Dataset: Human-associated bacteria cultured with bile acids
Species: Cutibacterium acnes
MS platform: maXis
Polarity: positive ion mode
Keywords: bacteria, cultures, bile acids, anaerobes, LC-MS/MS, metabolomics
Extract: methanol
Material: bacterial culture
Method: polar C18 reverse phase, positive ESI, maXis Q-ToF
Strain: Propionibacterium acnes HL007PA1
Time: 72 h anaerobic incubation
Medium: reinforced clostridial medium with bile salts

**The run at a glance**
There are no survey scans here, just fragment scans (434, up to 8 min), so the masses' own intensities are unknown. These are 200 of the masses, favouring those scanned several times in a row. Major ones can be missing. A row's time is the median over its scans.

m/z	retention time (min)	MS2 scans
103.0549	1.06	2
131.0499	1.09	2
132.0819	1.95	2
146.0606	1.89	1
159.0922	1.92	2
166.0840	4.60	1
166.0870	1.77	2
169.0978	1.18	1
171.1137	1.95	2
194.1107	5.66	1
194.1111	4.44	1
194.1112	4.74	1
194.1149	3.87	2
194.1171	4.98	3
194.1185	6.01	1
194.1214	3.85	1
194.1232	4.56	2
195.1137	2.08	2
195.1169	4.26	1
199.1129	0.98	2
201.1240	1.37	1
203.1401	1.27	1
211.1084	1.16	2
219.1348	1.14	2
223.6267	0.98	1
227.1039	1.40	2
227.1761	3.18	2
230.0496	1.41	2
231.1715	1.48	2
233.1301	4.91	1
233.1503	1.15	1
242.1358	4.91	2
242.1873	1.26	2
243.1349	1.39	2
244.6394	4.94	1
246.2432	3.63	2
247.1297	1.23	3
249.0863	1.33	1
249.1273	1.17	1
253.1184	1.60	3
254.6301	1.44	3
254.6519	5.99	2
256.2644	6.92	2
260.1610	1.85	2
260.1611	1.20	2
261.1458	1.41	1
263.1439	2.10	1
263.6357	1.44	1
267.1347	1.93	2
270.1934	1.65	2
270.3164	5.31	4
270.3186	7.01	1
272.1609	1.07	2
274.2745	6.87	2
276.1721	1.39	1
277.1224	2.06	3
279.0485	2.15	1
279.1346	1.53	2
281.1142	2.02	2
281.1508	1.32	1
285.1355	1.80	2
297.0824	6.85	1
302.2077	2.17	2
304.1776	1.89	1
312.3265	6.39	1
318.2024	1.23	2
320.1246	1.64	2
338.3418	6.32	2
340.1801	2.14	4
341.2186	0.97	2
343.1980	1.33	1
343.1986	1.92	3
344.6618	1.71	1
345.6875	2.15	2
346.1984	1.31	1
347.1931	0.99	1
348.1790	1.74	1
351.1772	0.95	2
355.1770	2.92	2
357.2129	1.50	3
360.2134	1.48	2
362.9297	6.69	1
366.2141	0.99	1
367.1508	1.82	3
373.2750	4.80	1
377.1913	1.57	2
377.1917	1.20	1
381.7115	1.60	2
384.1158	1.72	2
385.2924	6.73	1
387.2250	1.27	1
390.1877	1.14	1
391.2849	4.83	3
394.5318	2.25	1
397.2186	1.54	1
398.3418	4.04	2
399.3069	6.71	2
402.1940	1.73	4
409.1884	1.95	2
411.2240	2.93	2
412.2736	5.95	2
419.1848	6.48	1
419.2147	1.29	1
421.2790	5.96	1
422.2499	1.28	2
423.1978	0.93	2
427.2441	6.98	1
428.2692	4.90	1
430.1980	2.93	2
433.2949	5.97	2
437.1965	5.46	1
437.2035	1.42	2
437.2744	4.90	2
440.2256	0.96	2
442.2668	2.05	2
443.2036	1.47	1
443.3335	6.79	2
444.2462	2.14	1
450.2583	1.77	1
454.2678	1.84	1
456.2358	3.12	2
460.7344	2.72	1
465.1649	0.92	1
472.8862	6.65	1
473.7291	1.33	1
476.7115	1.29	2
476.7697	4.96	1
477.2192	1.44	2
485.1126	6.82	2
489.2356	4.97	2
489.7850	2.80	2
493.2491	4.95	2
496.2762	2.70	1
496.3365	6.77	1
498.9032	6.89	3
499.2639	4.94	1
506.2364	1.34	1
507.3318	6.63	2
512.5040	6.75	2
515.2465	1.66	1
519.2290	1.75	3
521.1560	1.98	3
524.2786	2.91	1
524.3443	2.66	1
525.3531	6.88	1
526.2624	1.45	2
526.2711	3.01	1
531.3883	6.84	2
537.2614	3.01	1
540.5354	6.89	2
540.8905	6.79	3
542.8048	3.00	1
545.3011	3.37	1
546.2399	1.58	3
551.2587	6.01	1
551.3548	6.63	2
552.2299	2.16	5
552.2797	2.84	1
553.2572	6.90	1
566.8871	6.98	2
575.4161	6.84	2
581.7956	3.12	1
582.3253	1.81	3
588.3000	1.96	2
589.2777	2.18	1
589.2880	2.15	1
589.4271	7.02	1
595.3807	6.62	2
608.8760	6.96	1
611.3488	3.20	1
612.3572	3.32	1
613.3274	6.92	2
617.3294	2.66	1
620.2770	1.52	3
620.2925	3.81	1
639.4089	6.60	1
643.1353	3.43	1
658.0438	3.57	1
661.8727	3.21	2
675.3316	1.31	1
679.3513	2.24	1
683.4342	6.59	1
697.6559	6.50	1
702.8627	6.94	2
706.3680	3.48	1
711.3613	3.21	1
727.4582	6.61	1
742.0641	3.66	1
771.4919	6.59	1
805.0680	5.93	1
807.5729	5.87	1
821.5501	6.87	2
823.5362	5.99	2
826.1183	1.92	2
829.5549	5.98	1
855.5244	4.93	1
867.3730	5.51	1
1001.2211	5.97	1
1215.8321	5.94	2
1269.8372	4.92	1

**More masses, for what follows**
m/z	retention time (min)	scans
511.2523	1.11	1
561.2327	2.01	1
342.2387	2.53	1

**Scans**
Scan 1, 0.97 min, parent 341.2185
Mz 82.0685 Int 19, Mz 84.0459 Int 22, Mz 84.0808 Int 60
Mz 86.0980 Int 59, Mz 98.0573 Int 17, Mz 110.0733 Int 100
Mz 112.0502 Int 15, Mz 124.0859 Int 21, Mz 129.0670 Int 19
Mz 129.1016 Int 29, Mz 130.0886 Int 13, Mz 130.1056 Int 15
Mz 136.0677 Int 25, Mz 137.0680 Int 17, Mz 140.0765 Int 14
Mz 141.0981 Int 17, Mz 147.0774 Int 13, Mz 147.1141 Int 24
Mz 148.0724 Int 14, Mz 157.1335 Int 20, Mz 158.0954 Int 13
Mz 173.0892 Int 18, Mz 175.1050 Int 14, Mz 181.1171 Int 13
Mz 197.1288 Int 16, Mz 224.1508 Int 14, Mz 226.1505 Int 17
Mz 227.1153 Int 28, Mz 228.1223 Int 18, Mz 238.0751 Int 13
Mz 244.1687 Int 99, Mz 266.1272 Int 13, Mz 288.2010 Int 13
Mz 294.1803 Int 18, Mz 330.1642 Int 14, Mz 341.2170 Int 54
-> Likely formula C16H28N4O4 ([M+H]+, ion C16H29N4O4+). This scan alone may not settle the call.
Annotated peaks: 84.0808 = C5H10N+; 112.0502 = C4H6N3O+; 129.1016 = C6H13N2O+; 148.0724 = C4H10N3O3+; 157.1335 = C8H17N2O+; 158.0954 = C11H12N+; 197.1288 = C10H17N2O2+; 224.1508 = C12H20N2O2+•; 227.1153 = C11H17NO4+•; 228.1223 = C11H18NO4+; 244.1687 = C14H20N4+•; 266.1272 = C13H18N2O4+•; 294.1803 = C15H24N3O3+ (CH5NO lost); 341.2170 = C16H29N4O4+ (precursor)

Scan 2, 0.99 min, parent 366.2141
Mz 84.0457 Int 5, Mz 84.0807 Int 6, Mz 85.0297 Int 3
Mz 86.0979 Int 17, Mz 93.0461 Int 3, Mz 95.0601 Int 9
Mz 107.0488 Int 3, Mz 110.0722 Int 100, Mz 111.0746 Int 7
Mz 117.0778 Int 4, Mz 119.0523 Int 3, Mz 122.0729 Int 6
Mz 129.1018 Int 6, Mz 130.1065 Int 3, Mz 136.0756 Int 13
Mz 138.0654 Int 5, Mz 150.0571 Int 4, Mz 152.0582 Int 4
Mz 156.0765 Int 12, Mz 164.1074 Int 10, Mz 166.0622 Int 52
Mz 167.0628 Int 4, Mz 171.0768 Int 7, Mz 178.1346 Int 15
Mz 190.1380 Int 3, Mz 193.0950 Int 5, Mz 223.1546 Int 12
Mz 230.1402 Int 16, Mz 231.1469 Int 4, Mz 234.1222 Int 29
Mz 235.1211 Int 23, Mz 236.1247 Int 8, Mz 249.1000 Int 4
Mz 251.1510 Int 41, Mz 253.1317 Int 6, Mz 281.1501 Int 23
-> Tentatively CCC(C)C(N)C(=O)NC(Cc1cnc[nH]1)C(=O)N1CCCC1C(=O)O or a related isomer (C17H27N5O4, [M+H]+).
Annotated peaks: 84.0807 = C5H10N+; 95.0601 = C5H7N2+; 129.1018 = C6H13N2O+; 136.0756 = C8H10NO+; 138.0654 = C6H8N3O+; 156.0765 = C6H10N3O2+; 164.1074 = C10H14NO+; 166.0622 = C9H10O3+•; 171.0768 = C7H11N2O3+; 178.1346 = C10H16N3+; 223.1546 = C11H19N4O+; 230.1402 = C12H16N5+; 235.1211 = C13H17NO3+•; 251.1510 = C12H19N4O2+; 281.1501 = C14H21N2O4+ (C3H7N3 lost)

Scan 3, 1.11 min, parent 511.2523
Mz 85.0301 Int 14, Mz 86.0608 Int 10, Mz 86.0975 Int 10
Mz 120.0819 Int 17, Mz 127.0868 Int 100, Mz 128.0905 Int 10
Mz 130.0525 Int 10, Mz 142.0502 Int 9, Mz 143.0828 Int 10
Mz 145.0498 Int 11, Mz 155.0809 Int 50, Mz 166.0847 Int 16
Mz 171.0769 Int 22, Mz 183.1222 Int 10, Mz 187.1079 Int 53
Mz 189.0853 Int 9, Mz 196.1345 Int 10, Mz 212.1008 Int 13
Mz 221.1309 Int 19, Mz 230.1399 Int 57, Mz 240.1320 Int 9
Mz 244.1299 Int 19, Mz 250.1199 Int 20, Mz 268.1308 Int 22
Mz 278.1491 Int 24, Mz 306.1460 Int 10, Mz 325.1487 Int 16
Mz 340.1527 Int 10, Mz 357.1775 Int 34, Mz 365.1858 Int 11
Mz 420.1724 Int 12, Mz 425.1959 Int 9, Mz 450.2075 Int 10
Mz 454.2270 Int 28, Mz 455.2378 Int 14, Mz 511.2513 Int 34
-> Tentatively CC(NC(=O)C1CCCN1C(=O)CNC(=O)C1CC(O)CN1C(=O)C1CCCN1C(=O)CN)C(=O)O or a related isomer (C22H34N6O8, [M+H]+).
Annotated peaks: 86.0608 = C4H8NO+; 127.0868 = C6H11N2O+; 130.0525 = C8H6N2+•; 142.0502 = C6H8NO3+; 145.0498 = C6H9O4+; 155.0809 = C7H11N2O2+; 166.0847 = C7H10N4O+•; 171.0769 = C7H11N2O3+; 187.1079 = C8H15N2O3+; 244.1299 = C10H18N3O4+; 278.1491 = C14H20N3O3+; 357.1775 = C15H25N4O6+; 365.1858 = C20H23N5O2+•; 454.2270 = C20H32N5O7+ (C2H3NO lost); 511.2513 = C22H35N6O8+ (precursor)

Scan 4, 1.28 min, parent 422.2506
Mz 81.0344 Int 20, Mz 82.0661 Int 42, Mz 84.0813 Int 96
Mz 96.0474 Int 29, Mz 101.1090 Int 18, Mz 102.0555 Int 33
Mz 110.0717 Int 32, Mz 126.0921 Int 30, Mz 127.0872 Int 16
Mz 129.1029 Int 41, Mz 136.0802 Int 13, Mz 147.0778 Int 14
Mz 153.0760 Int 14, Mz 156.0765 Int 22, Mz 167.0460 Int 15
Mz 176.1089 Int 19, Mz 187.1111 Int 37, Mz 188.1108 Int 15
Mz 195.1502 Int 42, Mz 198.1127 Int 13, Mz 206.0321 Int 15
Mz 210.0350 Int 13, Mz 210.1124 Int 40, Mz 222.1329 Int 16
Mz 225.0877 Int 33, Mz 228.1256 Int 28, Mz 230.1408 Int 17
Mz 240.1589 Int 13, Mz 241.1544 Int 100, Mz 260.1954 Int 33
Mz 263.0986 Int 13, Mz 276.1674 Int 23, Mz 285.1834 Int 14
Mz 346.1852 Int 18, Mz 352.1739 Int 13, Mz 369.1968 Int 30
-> Likely formula C18H35N3O8 ([M+H]+, ion C18H36N3O8+). This scan alone may not settle the call.
Annotated peaks: 81.0344 = C5H5O+; 82.0661 = C5H8N+; 84.0813 = C5H10N+; 102.0555 = C4H8NO2+; 110.0717 = C5H8N3+; 126.0921 = C7H12NO+; 127.0872 = C6H11N2O+; 129.1029 = C6H13N2O+; 153.0760 = C5H13O5+; 156.0765 = C6H10N3O2+; 167.0460 = C7H7N2O3+; 187.1111 = C13H15O+; 195.1502 = C11H19N2O+; 198.1127 = C10H16NO3+; 206.0321 = C9H6N2O4+•; 210.1124 = C11H16NO3+; 222.1329 = C9H20NO5+; 225.0877 = C10H13N2O4+; 228.1256 = C14H16N2O+•; 230.1408 = C14H18N2O+•; 240.1589 = C13H22NO3+; 241.1544 = C12H21N2O3+; 260.1954 = C12H26N3O3+; 285.1834 = C17H23N3O+•; 346.1852 = C16H28NO7+ (C2H8N2O lost)

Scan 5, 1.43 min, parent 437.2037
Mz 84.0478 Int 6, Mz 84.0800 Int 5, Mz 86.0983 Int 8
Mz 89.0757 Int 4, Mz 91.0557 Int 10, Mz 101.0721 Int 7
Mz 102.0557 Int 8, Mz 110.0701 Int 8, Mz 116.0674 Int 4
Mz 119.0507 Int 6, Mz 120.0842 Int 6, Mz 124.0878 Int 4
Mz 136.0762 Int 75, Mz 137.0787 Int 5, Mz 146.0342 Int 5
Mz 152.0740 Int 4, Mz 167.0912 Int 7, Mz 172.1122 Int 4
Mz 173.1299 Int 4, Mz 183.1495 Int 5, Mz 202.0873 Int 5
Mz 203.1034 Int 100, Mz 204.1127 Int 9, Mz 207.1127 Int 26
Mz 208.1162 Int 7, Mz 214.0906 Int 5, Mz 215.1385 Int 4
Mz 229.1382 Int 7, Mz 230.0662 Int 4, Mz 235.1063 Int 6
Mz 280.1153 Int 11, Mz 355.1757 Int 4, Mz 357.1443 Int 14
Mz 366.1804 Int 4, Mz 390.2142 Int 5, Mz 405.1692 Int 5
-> Likely formula C20H28N4O7 ([M+H]+, ion C20H29N4O7+).
Annotated peaks: 84.0800 = C5H10N+; 102.0557 = C4H8NO2+; 136.0762 = C8H10NO+; 146.0342 = C7H4N3O+; 167.0912 = C6H15O5+; 183.1495 = C10H19N2O+; 202.0873 = C12H12NO2+; 203.1034 = C8H15N2O4+; 204.1127 = C11H14N3O+; 207.1127 = C11H15N2O2+; 215.1385 = C10H19N2O3+; 230.0662 = C9H12NO6+; 235.1063 = C12H15N2O3+; 280.1153 = C9H18N3O7+; 357.1443 = C19H21N2O5+

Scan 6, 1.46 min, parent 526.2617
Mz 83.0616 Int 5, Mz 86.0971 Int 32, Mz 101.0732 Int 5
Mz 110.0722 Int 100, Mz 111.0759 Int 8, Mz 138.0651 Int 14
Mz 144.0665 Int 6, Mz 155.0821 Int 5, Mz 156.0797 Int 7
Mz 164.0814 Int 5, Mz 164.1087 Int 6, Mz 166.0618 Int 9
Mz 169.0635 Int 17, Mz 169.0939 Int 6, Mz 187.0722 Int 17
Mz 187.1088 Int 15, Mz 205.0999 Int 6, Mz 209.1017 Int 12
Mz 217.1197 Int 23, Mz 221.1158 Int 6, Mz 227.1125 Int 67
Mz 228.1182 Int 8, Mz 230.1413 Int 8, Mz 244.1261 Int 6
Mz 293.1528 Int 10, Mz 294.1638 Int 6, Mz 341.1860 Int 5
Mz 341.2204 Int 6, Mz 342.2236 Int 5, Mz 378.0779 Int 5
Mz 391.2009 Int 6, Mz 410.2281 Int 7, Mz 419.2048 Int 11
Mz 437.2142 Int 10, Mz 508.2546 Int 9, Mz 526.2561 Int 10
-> Tentatively CC(C)CC(NC(=O)CNC(=O)C(N)CCC(=O)O)C(=O)NC(Cc1cnc[nH]1)C(=O)NC(C)C(=O)O or a related isomer (C22H35N7O8, [M+H]+). Class: Polypeptides.
Annotated peaks: 86.0971 = C5H12N+; 155.0821 = C7H11N2O2+; 164.0814 = C8H10N3O+; 166.0618 = C7H8N3O2+; 169.0635 = C10H7N3+•; 187.1088 = C8H15N2O3+; 209.1017 = C8H17O6+; 217.1197 = C10H13N6+; 244.1261 = C5H18N5O6+; 419.2048 = C19H27N6O5+; 437.2142 = C19H29N6O6+ (C3H7NO2 lost); 526.2561 = C22H36N7O8+ (precursor)
Structure candidates for C22H35N7O8 [M+H]+, most likely first: CC(C)CC(NC(=O)CNC(=O)C(N)CCC(=O)O)C(=O)NC(Cc1cnc[nH]1)C(=O)NC(C)C(=O)O: 0.13; none of these: 0.87

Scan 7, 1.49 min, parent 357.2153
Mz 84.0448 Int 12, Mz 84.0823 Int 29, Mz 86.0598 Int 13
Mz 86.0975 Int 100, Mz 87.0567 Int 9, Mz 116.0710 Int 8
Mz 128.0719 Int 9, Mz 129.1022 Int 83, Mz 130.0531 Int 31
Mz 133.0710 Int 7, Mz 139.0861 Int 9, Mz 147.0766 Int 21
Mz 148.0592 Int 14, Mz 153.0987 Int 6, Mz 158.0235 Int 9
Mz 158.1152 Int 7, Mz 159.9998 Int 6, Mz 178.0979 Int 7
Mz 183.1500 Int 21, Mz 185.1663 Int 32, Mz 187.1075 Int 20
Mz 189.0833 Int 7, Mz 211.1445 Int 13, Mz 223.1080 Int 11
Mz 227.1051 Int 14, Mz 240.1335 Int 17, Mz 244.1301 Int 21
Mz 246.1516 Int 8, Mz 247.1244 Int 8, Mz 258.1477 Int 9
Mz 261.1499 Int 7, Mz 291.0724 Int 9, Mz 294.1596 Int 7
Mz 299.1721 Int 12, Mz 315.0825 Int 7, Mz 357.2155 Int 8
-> Likely formula C16H28N4O5 ([M+H]+, ion C16H29N4O5+).
Annotated peaks: 84.0448 = C4H6NO+; 86.0598 = C4H8NO+; 116.0710 = C5H10NO2+; 129.1022 = C6H13N2O+; 130.0531 = C8H6N2+•; 139.0861 = C7H11N2O+; 147.0766 = C5H11N2O3+; 159.9998 = C3H2N3O5+; 178.0979 = C9H12N3O+; 183.1500 = C10H19N2O+; 187.1075 = C8H15N2O3+; 211.1445 = C11H19N2O2+; 223.1080 = C11H15N2O3+; 227.1051 = C13H13N3O+•; 240.1335 = C11H18N3O3+; 244.1301 = C10H18N3O4+; 299.1721 = C13H23N4O4+ (C3H6O lost); 357.2155 = C16H29N4O5+ (precursor)
Structure candidates for C16H28N4O5 [M+H]+, most likely first: Leu-Pro-Gln, CC(C)CC(N)C(=O)N1CCCC1C(=O)NC(CCC(N)=O)C(=O)O: 0.18; Ile-Pro-Gln, CCC(C)C(N)C(=O)N1CCCC1C(=O)NC(CCC(N)=O)C(=O)O: 0.15; none of these: 0.67

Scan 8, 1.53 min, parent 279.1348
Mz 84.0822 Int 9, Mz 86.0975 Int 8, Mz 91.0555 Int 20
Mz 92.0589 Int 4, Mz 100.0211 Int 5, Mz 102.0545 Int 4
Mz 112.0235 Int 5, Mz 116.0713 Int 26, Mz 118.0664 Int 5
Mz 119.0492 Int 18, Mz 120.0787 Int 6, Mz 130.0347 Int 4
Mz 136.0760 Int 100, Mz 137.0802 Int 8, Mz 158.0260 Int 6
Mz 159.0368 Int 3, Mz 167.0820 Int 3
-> [M+H]+ of C14H18N2O4: tyrosyl-proline, NC(Cc1ccc(O)cc1)C(=O)N1CCCC1C(=O)O, or an isomer much like it. Class: Carboxylic acids and derivatives.
Annotated peaks: 116.0713 = C5H10NO2+; 119.0492 = C8H7O+; 136.0760 = C8H10NO+

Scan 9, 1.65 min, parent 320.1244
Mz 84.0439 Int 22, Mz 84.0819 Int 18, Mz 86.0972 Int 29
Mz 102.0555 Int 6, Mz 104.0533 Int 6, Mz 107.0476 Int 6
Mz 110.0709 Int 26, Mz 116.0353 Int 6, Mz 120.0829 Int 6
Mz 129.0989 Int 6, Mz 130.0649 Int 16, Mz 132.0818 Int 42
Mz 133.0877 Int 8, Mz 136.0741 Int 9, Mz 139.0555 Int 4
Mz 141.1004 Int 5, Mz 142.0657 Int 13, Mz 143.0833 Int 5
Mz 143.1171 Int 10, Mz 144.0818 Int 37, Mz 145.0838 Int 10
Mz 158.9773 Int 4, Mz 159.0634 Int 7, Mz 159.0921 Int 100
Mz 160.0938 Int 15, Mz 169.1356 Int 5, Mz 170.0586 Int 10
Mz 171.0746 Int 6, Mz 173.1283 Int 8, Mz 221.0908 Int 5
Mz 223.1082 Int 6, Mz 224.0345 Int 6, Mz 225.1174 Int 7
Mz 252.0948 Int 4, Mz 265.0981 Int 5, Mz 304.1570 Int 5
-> Likely Tryptophyl-Aspartate, NC(Cc1c[nH]c2ccccc12)C(=O)NC(CC(=O)O)C(=O)O or a close isomer (C15H17N3O5, [M+H]+). Class: Carboxylic acids and derivatives.
Annotated peaks: 84.0439 = C4H6NO+; 86.0972 = C5H12N+; 102.0555 = C4H8NO2+; 110.0709 = C5H8N3+; 130.0649 = C9H8N+; 142.0657 = C10H8N+; 159.0921 = C10H11N2+; 221.0908 = C11H13N2O3+ (C4H5NO2 lost); 223.1082 = C11H15N2O3+ (C4H3NO2 lost)

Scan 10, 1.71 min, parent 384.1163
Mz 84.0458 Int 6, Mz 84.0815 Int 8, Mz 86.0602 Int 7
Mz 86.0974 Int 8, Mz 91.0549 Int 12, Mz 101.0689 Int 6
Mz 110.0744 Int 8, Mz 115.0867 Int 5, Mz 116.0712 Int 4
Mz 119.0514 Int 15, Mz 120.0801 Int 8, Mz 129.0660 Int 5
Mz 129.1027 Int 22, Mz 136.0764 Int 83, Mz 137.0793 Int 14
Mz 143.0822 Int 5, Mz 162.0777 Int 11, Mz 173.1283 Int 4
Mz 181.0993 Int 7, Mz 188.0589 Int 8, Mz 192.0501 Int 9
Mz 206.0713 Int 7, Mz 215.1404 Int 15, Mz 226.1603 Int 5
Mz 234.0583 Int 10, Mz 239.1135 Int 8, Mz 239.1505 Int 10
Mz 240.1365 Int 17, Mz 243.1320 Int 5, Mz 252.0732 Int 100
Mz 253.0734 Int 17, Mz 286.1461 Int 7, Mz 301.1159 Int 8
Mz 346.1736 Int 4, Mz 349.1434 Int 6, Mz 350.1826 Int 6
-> [M+H]+ of C14H17N5O8, probably S-N6-succinyladenosine, O=C(O)CC(Nc1ncnc2c1ncn2C1OC(CO)C(O)C1O)C(=O)O. Class: Purine nucleosides.
Annotated peaks: 84.0815 = C5H10N+; 86.0602 = C4H8NO+; 91.0549 = C7H7+; 115.0867 = C5H11N2O+; 116.0712 = C5H10NO2+; 120.0801 = C8H10N+; 129.0660 = C5H9N2O2+; 129.1027 = C6H13N2O+; 136.0764 = C8H10NO+; 143.0822 = C6H11N2O2+; 162.0777 = C7H8N5+; 192.0501 = C6H10NO6+; 206.0713 = C13H8N3+; 234.0583 = C6H10N4O6+•; 239.1135 = C10H15N4O3+; 252.0732 = C9H10N5O4+ from *n1cnc2c(NC(CC(=O)O)C(=O)O)ncnc21; 253.0734 = C13H9N4O2+; 301.1159 = C11H17N4O6+ (C3HNO2 lost)
Structure candidates for C14H17N5O8 [M+H]+, most likely first: S-N6-succinyladenosine, O=C(O)CC(Nc1ncnc2c1ncn2C1OC(CO)C(O)C1O)C(=O)O: 0.78; none of these: 0.22

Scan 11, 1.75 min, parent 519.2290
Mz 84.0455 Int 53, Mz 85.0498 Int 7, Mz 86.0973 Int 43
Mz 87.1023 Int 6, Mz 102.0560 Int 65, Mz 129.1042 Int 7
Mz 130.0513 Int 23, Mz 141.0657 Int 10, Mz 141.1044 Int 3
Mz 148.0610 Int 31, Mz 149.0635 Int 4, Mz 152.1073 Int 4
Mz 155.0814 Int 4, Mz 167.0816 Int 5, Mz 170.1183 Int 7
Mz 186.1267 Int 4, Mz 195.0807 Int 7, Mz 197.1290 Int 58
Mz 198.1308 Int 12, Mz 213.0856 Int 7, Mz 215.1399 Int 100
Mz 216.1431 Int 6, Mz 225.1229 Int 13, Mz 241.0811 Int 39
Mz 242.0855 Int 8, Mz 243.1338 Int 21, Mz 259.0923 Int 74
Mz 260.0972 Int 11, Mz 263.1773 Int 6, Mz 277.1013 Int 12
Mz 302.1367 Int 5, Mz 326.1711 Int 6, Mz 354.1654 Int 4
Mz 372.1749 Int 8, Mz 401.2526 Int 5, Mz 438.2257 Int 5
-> Likely formula C21H34N4O11 ([M+H]+, ion C21H35N4O11+). Class: Polypeptides.
Annotated peaks: 86.0973 = C5H12N+; 141.0657 = C6H9N2O2+; 148.0610 = C5H10NO4+; 152.1073 = C9H14NO+; 167.0816 = C8H11N2O2+; 170.1183 = C9H16NO2+; 195.0807 = C14H11O+; 197.1290 = C10H17N2O2+; 215.1399 = C10H19N2O3+; 225.1229 = C11H17N2O3+; 241.0811 = C10H13N2O5+; 243.1338 = C11H19N2O4+; 259.0923 = C10H15N2O6+; 326.1711 = C15H24N3O5+; 372.1749 = C16H26N3O7+
Structure candidates for C21H34N4O11 [M+H]+, most likely first: CC(C)CC(NC(=O)C(N)CCC(=O)O)C(=O)NC(CCC(=O)O)C(=O)NC(CCC(=O)O)C(=O)O (in silico): 0.15; none of these: 0.85

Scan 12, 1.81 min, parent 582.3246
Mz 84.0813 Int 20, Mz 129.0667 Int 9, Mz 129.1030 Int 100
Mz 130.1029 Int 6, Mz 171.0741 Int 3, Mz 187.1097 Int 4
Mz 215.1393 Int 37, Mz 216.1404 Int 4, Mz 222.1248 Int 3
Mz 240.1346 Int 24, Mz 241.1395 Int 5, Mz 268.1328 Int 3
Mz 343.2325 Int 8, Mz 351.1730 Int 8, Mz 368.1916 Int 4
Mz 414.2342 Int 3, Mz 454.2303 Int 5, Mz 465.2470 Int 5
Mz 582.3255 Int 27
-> Likely formula C26H43N7O8 ([M+H]+, ion C26H44N7O8+).
Annotated peaks: 84.0813 = C5H10N+; 129.0667 = C5H9N2O2+; 129.1030 = C6H13N2O+; 215.1393 = C10H19N2O3+; 240.1346 = C11H18N3O3+; 368.1916 = C16H26N5O5+; 454.2303 = C20H32N5O7+; 582.3255 = C26H44N7O8+ (precursor)

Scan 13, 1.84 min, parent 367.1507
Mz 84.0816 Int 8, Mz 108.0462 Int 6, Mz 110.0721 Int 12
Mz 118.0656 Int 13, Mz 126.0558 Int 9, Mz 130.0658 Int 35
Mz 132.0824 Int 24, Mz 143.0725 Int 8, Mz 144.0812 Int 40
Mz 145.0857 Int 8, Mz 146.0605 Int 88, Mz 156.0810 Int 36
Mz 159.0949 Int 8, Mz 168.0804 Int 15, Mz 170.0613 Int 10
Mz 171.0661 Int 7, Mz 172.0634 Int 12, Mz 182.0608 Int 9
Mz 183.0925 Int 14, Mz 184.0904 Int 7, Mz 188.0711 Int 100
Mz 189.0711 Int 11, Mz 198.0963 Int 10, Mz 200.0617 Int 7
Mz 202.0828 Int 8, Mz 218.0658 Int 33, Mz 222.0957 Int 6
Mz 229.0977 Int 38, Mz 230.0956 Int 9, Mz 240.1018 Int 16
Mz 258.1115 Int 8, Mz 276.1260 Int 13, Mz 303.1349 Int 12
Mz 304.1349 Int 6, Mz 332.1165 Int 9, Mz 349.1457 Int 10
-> Tentative: 1-beta-D-Glucopyranosyl-L-tryptophan (C17H22N2O7, [M+H]+), NC(Cc1cn(C2OC(CO)C(O)C(O)C2O)c2ccccc12)C(=O)O, or a close isomer.
Annotated peaks: 118.0656 = C8H8N+; 130.0658 = C9H8N+; 144.0812 = C10H10N+; 146.0605 = C9H8NO+; 156.0810 = C11H10N+; 168.0804 = C12H10N+; 172.0634 = C10H8N2O+•; 182.0608 = C12H8NO+; 183.0925 = C12H11N2+; 188.0711 = C11H10NO2+; 218.0658 = C8H12NO6+; 229.0977 = C13H13N2O2+; 240.1018 = C15H14NO2+; 258.1115 = C15H16NO3+; 303.1349 = C16H19N2O4+ (CH2O2 + H2O lost)

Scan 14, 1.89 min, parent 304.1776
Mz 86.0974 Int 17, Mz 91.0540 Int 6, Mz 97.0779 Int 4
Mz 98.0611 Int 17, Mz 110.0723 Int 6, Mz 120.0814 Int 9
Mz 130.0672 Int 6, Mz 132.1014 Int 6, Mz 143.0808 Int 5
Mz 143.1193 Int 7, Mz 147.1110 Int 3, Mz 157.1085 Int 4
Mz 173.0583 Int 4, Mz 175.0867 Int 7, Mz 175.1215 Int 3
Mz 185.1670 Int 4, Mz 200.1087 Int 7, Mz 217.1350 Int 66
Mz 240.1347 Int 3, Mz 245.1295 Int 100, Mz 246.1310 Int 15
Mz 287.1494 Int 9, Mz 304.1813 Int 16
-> Likely N=C(N)NCCCC1NC(=O)C(Cc2ccccc2)NC1=O or a close isomer (C15H21N5O2, [M+H]+). Class: Carboxylic acids and derivatives.
Annotated peaks: 86.0974 = C5H12N+; 91.0540 = C7H7+; 120.0814 = C8H10N+; 132.1014 = C6H14NO2+; 143.0808 = C6H11N2O2+; 175.0867 = C10H11N2O+; 245.1295 = C14H17N2O2+ (CH5N3 lost); 287.1494 = C15H19N4O2+ (NH3 lost)

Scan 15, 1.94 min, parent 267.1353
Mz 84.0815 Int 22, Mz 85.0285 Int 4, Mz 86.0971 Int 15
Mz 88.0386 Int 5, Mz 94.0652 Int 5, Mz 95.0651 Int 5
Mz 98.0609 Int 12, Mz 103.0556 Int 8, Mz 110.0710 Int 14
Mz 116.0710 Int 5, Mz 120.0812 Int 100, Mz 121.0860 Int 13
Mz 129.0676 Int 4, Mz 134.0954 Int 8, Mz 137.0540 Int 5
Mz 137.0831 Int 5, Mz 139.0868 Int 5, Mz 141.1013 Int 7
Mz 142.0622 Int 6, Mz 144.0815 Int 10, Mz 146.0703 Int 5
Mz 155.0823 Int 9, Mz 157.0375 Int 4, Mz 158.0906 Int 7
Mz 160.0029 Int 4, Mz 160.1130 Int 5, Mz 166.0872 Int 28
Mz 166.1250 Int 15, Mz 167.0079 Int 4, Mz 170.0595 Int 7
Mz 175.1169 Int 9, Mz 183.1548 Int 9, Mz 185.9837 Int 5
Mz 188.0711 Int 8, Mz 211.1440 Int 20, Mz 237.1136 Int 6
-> Likely formula C13H18N2O4 ([M+H]+, ion C13H19N2O4+). Class: Carboxylic acids and derivatives. This scan alone may not settle the call.
Annotated peaks: 84.0815 = C5H10N+; 85.0285 = C4H5O2+; 86.0971 = C5H12N+; 88.0386 = C3H6NO2+; 94.0652 = C6H8N+; 98.0609 = C5H8NO+; 116.0710 = C5H10NO2+; 120.0812 = C8H10N+; 139.0868 = C7H11N2O+; 141.1013 = C7H13N2O+; 144.0815 = C10H10N+; 155.0823 = C7H11N2O2+; 160.1130 = C11H14N+; 166.0872 = C9H12NO2+; 170.0595 = C11H8NO+; 188.0711 = C11H10NO2+; 211.1440 = C11H19N2O2+ (C2O2 lost)

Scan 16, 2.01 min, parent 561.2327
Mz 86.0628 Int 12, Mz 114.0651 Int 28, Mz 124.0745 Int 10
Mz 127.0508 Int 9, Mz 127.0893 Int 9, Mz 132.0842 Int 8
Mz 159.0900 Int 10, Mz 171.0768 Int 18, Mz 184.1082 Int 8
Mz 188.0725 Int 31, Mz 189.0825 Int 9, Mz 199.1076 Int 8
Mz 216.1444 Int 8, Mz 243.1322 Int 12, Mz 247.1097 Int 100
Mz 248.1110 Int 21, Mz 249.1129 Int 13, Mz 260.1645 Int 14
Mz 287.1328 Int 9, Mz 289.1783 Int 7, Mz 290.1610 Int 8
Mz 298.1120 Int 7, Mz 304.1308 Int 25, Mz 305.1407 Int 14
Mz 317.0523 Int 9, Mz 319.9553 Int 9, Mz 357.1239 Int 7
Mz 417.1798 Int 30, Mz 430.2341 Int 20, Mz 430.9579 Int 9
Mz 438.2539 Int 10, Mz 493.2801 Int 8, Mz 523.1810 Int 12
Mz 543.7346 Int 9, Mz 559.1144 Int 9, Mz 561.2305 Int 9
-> Tentatively phosphoramidon, CC(C)CC(NP(=O)(O)OC1OC(C)C(O)C(O)C1O)C(=O)NC(Cc1c[nH]c2ccccc12)C(=O)O or a related isomer (C23H34N3O10P, [M+NH4]+). This scan alone may not settle the call.
Annotated peaks: 124.0745 = C5H8N4+•; 171.0768 = C7H11N2O3+; 184.1082 = C8H14N3O2+; 199.1076 = C9H15N2O3+; 260.1645 = C16H22NO2+; 317.0523 = C11H14N2O7P+; 417.1798 = C18H30N2O7P+; 430.2341 = C21H37NO6P+; 561.2305 = C23H38N4O10P+ (precursor)

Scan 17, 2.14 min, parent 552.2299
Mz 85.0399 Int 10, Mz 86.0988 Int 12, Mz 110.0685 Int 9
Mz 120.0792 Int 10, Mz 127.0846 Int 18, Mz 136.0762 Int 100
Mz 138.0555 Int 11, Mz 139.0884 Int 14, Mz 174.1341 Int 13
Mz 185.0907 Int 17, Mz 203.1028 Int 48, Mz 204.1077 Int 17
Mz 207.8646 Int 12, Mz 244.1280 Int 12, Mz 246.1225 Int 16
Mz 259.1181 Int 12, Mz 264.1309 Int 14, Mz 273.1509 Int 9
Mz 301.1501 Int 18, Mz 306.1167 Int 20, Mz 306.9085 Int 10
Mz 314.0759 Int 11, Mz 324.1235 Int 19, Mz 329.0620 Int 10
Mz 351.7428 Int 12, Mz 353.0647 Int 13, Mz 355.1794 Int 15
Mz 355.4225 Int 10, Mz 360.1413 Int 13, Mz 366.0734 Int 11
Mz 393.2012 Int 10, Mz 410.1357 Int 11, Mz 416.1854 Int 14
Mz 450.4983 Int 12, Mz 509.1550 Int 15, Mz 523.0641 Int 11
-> Likely formula C24H33N5O10 ([M+H]+, ion C24H34N5O10+). Class: Polypeptides. This scan alone may not settle the call.
Annotated peaks: 85.0399 = C3H5N2O+; 136.0762 = C8H10NO+; 138.0555 = C7H8NO2+; 174.1341 = C6H16N5O+; 185.0907 = C6H11N5O2+•; 203.1028 = C8H15N2O4+; 244.1280 = C10H18N3O4+; 246.1225 = C13H16N3O2+; 264.1309 = C8H18N5O5+; 314.0759 = C15H12N3O5+; 324.1235 = C19H18NO4+; 329.0620 = C12H13N2O9+; 360.1413 = C14H22N3O8+; 393.2012 = C20H29N2O6+; 410.1357 = C21H20N3O6+
Structure candidates for C24H33N5O10 [M+H]+, most likely first: CC(NC(=O)C(N)CC(=O)O)C(=O)NC(Cc1ccc(O)cc1)C(=O)N1CCCC1C(=O)NC(CO)C(=O)O: 0.44; none of these: 0.56

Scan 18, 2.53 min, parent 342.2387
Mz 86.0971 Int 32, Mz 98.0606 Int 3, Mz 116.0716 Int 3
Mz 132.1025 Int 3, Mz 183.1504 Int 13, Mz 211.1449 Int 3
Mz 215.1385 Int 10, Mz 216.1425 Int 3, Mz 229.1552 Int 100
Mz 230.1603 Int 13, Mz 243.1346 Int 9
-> C17H31N3O4, [M+H]+: diprotin A or an isomer (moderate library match). CCC(C)C(N)C(=O)N1CCCC1C(=O)NC(C(=O)O)C(C)CC.
Annotated peaks: 86.0971 = C5H12N+; 98.0606 = C5H8NO+; 132.1025 = C6H14NO2+; 211.1449 = C11H19N2O2+; 229.1552 = C11H21N2O3+

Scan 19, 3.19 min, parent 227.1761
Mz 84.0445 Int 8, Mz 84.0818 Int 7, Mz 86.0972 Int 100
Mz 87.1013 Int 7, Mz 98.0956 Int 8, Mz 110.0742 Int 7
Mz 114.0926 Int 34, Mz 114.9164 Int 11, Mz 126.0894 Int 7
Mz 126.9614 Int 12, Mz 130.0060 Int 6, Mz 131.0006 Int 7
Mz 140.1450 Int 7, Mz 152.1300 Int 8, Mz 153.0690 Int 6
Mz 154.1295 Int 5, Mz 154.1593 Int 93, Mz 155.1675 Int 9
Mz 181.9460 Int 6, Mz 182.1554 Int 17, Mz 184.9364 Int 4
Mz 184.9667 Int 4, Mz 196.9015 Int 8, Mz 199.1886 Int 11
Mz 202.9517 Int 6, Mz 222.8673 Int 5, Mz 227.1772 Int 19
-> Likely formula C12H22N2O2 ([M+H]+, ion C12H23N2O2+). This scan alone may not settle the call.
Annotated peaks: 84.0445 = C4H6NO+; 84.0818 = C5H10N+; 86.0972 = C5H12N+; 98.0956 = C6H12N+; 154.1593 = C10H20N+ (C2H3NO2 lost); 227.1772 = C12H23N2O2+ (precursor)
Structure candidates for C12H22N2O2 [M+H]+, most likely first: Cyclo(L-leucyl-leucyl), CC(C)CC1NC(=O)C(CC(C)C)NC1=O: 0.46; Cyclo-(Leu-Ile), CCC(C)C1N=C(O)C(CC(C)C)N=C1O: 0.04; none of these: 0.50

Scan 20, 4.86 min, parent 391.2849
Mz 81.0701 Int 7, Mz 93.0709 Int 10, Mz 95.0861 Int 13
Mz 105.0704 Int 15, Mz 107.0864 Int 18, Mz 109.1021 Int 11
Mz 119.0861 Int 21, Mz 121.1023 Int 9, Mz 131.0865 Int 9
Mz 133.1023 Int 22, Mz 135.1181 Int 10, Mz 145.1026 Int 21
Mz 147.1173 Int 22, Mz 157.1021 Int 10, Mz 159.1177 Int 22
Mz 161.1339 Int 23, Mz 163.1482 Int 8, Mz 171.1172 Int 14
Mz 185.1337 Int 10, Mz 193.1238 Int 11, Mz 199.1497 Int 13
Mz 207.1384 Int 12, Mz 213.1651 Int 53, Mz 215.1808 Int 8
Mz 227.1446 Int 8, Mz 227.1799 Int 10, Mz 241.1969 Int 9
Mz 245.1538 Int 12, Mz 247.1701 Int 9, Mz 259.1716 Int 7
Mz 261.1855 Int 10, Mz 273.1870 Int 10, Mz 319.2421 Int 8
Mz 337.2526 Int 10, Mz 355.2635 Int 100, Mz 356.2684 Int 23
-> Putatively cholic acid (C24H40O5, [M+H-H2O]+): CC(CCC(=O)O)C1CCC2C3C(O)CC4CC(O)CCC4(C)C3CC(O)C12C Stereochemistry is not determined. Compound class: Lipids and lipid-like molecules / Steroids and steroid derivatives.
Annotated peaks: 105.0704 = C8H9+; 107.0864 = C8H11+; 119.0861 = C9H11+; 147.1173 = C11H15+; 157.1021 = C12H13+; 159.1177 = C12H15+; 163.1482 = C12H19+; 171.1172 = C13H15+; 207.1384 = C13H19O2+; 227.1799 = C17H23+; 245.1538 = C16H21O2+; 247.1701 = C16H23O2+; 261.1855 = C17H25O2+; 319.2421 = C24H31+; 337.2526 = C24H33O+ (3 H2O lost); 355.2635 = C24H35O2+ (2 H2O lost)

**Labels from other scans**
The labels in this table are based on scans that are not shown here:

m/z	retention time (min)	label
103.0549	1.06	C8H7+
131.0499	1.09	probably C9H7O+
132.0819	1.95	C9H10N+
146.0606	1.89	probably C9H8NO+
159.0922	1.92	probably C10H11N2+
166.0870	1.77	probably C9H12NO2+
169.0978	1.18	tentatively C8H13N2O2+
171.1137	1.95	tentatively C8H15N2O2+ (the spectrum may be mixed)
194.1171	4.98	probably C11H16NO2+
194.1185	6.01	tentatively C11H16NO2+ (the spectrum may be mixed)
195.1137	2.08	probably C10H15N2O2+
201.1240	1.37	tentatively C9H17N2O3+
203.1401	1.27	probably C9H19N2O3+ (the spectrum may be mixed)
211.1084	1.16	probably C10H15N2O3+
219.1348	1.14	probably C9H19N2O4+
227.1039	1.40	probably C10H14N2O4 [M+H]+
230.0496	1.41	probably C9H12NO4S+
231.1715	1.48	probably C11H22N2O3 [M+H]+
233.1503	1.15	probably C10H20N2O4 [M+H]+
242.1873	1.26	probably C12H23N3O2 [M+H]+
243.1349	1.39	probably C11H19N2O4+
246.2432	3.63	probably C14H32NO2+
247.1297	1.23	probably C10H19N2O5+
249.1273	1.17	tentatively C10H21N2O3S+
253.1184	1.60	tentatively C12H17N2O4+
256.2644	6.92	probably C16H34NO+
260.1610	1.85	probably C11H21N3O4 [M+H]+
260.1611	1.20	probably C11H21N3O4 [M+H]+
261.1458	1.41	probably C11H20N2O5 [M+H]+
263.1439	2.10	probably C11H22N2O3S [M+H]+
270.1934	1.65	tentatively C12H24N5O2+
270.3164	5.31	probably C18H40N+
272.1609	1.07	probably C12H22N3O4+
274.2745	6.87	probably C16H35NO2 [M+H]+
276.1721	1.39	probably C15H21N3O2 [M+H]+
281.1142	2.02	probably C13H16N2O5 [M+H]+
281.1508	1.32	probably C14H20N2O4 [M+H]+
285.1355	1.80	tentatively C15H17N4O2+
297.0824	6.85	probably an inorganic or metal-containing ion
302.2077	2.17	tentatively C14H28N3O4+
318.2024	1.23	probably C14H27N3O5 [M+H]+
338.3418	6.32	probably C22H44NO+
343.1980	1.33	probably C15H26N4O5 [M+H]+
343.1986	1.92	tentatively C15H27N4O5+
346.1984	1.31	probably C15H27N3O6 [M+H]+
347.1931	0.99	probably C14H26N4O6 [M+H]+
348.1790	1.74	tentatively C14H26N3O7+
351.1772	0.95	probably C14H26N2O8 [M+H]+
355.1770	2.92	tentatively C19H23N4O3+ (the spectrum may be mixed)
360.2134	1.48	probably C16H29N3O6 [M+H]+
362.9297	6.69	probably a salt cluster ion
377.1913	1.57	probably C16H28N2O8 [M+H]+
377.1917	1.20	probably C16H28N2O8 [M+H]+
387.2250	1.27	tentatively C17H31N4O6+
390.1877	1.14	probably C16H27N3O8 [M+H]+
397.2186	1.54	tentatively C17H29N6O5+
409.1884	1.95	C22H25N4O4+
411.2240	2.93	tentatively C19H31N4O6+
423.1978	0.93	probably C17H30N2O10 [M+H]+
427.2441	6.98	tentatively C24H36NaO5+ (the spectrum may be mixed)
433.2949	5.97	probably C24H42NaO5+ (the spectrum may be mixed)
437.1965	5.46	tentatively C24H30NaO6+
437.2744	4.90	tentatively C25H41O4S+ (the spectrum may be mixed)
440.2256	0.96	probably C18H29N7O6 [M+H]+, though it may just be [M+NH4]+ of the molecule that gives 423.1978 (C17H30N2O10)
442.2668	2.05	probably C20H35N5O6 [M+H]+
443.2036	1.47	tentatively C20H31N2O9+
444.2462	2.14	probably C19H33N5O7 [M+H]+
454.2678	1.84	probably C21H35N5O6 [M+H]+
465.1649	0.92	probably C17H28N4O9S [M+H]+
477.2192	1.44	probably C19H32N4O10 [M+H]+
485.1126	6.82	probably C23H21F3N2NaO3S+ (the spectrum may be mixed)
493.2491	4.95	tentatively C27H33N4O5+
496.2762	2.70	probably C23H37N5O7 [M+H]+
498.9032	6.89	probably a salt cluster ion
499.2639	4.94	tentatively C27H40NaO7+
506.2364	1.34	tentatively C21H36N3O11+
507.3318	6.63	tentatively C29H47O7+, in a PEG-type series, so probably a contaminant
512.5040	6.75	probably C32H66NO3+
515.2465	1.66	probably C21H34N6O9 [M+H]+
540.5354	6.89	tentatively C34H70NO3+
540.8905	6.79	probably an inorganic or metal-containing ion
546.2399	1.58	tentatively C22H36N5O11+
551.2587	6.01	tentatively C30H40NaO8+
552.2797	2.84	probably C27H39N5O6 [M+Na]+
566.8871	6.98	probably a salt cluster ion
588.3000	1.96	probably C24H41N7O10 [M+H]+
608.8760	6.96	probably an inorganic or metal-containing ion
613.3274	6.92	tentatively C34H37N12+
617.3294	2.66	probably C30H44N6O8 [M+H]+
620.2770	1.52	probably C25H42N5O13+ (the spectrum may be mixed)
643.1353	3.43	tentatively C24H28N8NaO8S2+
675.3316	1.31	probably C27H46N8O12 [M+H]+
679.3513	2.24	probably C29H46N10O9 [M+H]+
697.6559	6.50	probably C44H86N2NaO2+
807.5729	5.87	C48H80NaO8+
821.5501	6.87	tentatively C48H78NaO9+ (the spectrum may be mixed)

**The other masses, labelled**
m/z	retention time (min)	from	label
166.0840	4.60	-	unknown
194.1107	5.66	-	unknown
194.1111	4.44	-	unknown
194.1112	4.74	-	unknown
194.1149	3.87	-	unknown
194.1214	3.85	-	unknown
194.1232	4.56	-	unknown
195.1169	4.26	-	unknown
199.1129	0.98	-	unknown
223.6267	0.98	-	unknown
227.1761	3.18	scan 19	probably C12H22N2O2 [M+H]+
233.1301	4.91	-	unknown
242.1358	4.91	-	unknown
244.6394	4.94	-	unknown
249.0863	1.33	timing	probably [M+Na]+ of the molecule that gives 227.1039 (C10H14N2O4)
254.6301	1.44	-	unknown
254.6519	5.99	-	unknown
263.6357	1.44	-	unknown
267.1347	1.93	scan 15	probably C13H18N2O4 [M+H]+
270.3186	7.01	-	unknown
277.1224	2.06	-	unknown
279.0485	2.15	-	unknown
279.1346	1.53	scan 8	tyrosyl-proline or an isomer, C14H18N2O4 [M+H]+
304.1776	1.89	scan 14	likely N=C(N)NCCCC1NC(=O)C(Cc2ccccc2)NC1=O or an isomer, C15H21N5O2 [M+H]+
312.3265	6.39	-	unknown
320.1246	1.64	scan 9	likely Tryptophyl-Aspartate or an isomer, C15H17N3O5 [M+H]+
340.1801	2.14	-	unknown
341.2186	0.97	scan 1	probably C16H28N4O4 [M+H]+
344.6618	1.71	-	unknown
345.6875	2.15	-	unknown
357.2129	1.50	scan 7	probably C16H28N4O5 [M+H]+
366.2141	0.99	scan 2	tentatively CCC(C)C(N)C(=O)NC(Cc1cnc[nH]1)C(=O)N1CCCC1C(=O)O or an isomer, C17H27N5O4 [M+H]+
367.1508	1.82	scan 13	tentatively 1-beta-D-Glucopyranosyl-L-tryptophan or an isomer, C17H22N2O7 [M+H]+
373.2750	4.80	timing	probably [M+H-2H2O]+ of the molecule that gives 391.2849 (putatively cholic acid)
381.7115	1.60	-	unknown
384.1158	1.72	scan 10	likely S-N6-succinyladenosine, C14H17N5O8 [M+H]+
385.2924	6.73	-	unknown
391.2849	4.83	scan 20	putatively cholic acid, C24H40O5 [M+H-H2O]+
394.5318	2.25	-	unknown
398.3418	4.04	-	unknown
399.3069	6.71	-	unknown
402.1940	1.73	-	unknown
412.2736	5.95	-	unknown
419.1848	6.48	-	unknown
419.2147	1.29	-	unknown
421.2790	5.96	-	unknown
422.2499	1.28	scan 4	probably C18H35N3O8 [M+H]+
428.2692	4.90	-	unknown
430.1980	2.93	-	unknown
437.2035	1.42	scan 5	probably C20H28N4O7 [M+H]+
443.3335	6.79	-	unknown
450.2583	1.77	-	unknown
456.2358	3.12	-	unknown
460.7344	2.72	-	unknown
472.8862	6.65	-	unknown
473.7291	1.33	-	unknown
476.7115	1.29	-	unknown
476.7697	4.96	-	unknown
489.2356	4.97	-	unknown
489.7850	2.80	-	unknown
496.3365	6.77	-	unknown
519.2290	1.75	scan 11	probably C21H34N4O11 [M+H]+
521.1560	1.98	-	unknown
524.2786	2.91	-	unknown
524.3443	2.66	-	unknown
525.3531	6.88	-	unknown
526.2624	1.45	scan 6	tentatively CC(C)CC(NC(=O)CNC(=O)C(N)CCC(=O)O)C(=O)NC(Cc1cnc[nH]1)C(=O)NC(C)C(=O)O or an isomer, C22H35N7O8 [M+H]+
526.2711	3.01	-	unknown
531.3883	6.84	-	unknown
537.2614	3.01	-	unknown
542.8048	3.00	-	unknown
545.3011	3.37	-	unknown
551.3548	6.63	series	probably a PEG-type polymer or detergent, in a series 44.026 Da apart in neutral mass
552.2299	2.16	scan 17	probably C24H33N5O10 [M+H]+
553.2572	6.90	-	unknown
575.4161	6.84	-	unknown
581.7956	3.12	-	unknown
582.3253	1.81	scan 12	probably C26H43N7O8 [M+H]+
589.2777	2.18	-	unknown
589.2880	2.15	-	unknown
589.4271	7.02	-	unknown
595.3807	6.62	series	probably a PEG-type polymer or detergent, in a series 44.026 Da apart in neutral mass
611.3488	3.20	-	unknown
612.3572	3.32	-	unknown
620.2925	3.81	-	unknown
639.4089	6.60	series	probably a PEG-type polymer or detergent, in a series 44.026 Da apart in neutral mass
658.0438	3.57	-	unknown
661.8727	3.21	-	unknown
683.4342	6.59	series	probably a PEG-type polymer or detergent, in a series 44.026 Da apart in neutral mass
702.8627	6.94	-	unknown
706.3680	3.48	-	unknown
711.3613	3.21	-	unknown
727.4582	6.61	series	probably a PEG-type polymer or detergent, in a series 44.026 Da apart in neutral mass
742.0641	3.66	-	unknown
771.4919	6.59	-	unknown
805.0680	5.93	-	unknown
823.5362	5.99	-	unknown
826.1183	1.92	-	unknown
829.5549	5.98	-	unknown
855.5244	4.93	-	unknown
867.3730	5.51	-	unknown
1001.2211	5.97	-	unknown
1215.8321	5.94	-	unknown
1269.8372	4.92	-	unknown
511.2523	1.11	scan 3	tentatively CC(NC(=O)C1CCCN1C(=O)CNC(=O)C1CC(O)CN1C(=O)C1CCCN1C(=O)CN)C(=O)O or an isomer, C22H34N6O8 [M+H]+
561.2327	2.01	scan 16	tentatively phosphoramidon or an isomer, C23H34N3O10P [M+NH4]+
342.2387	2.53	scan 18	tentatively diprotin A or an isomer, C17H31N3O4 [M+H]+

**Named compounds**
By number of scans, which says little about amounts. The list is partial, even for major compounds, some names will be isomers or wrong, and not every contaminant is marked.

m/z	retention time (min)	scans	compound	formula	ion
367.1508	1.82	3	tentatively 1-beta-D-Glucopyranosyl-L-tryptophan or an isomer	C17H22N2O7	[M+H]+
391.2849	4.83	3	putatively cholic acid	C24H40O5	[M+H-H2O]+
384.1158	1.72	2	likely S-N6-succinyladenosine	C14H17N5O8	[M+H]+
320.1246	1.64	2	likely Tryptophyl-Aspartate or an isomer	C15H17N3O5	[M+H]+
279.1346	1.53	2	tyrosyl-proline or an isomer	C14H18N2O4	[M+H]+
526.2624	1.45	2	tentatively CC(C)CC(NC(=O)CNC(=O)C(N)CCC(=O)O)C(=O)NC(Cc1cnc[nH]1)C(=O)NC(C)C(=O)O or an isomer	C22H35N7O8	[M+H]+
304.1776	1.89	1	likely N=C(N)NCCCC1NC(=O)C(Cc2ccccc2)NC1=O or an isomer	C15H21N5O2	[M+H]+
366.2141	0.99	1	tentatively CCC(C)C(N)C(=O)NC(Cc1cnc[nH]1)C(=O)N1CCCC1C(=O)O or an isomer	C17H27N5O4	[M+H]+
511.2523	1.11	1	tentatively CC(NC(=O)C1CCCN1C(=O)CNC(=O)C1CC(O)CN1C(=O)C1CCCN1C(=O)CN)C(=O)O or an isomer	C22H34N6O8	[M+H]+
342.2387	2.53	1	tentatively diprotin A or an isomer	C17H31N3O4	[M+H]+
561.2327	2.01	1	tentatively phosphoramidon or an isomer	C23H34N3O10P	[M+NH4]+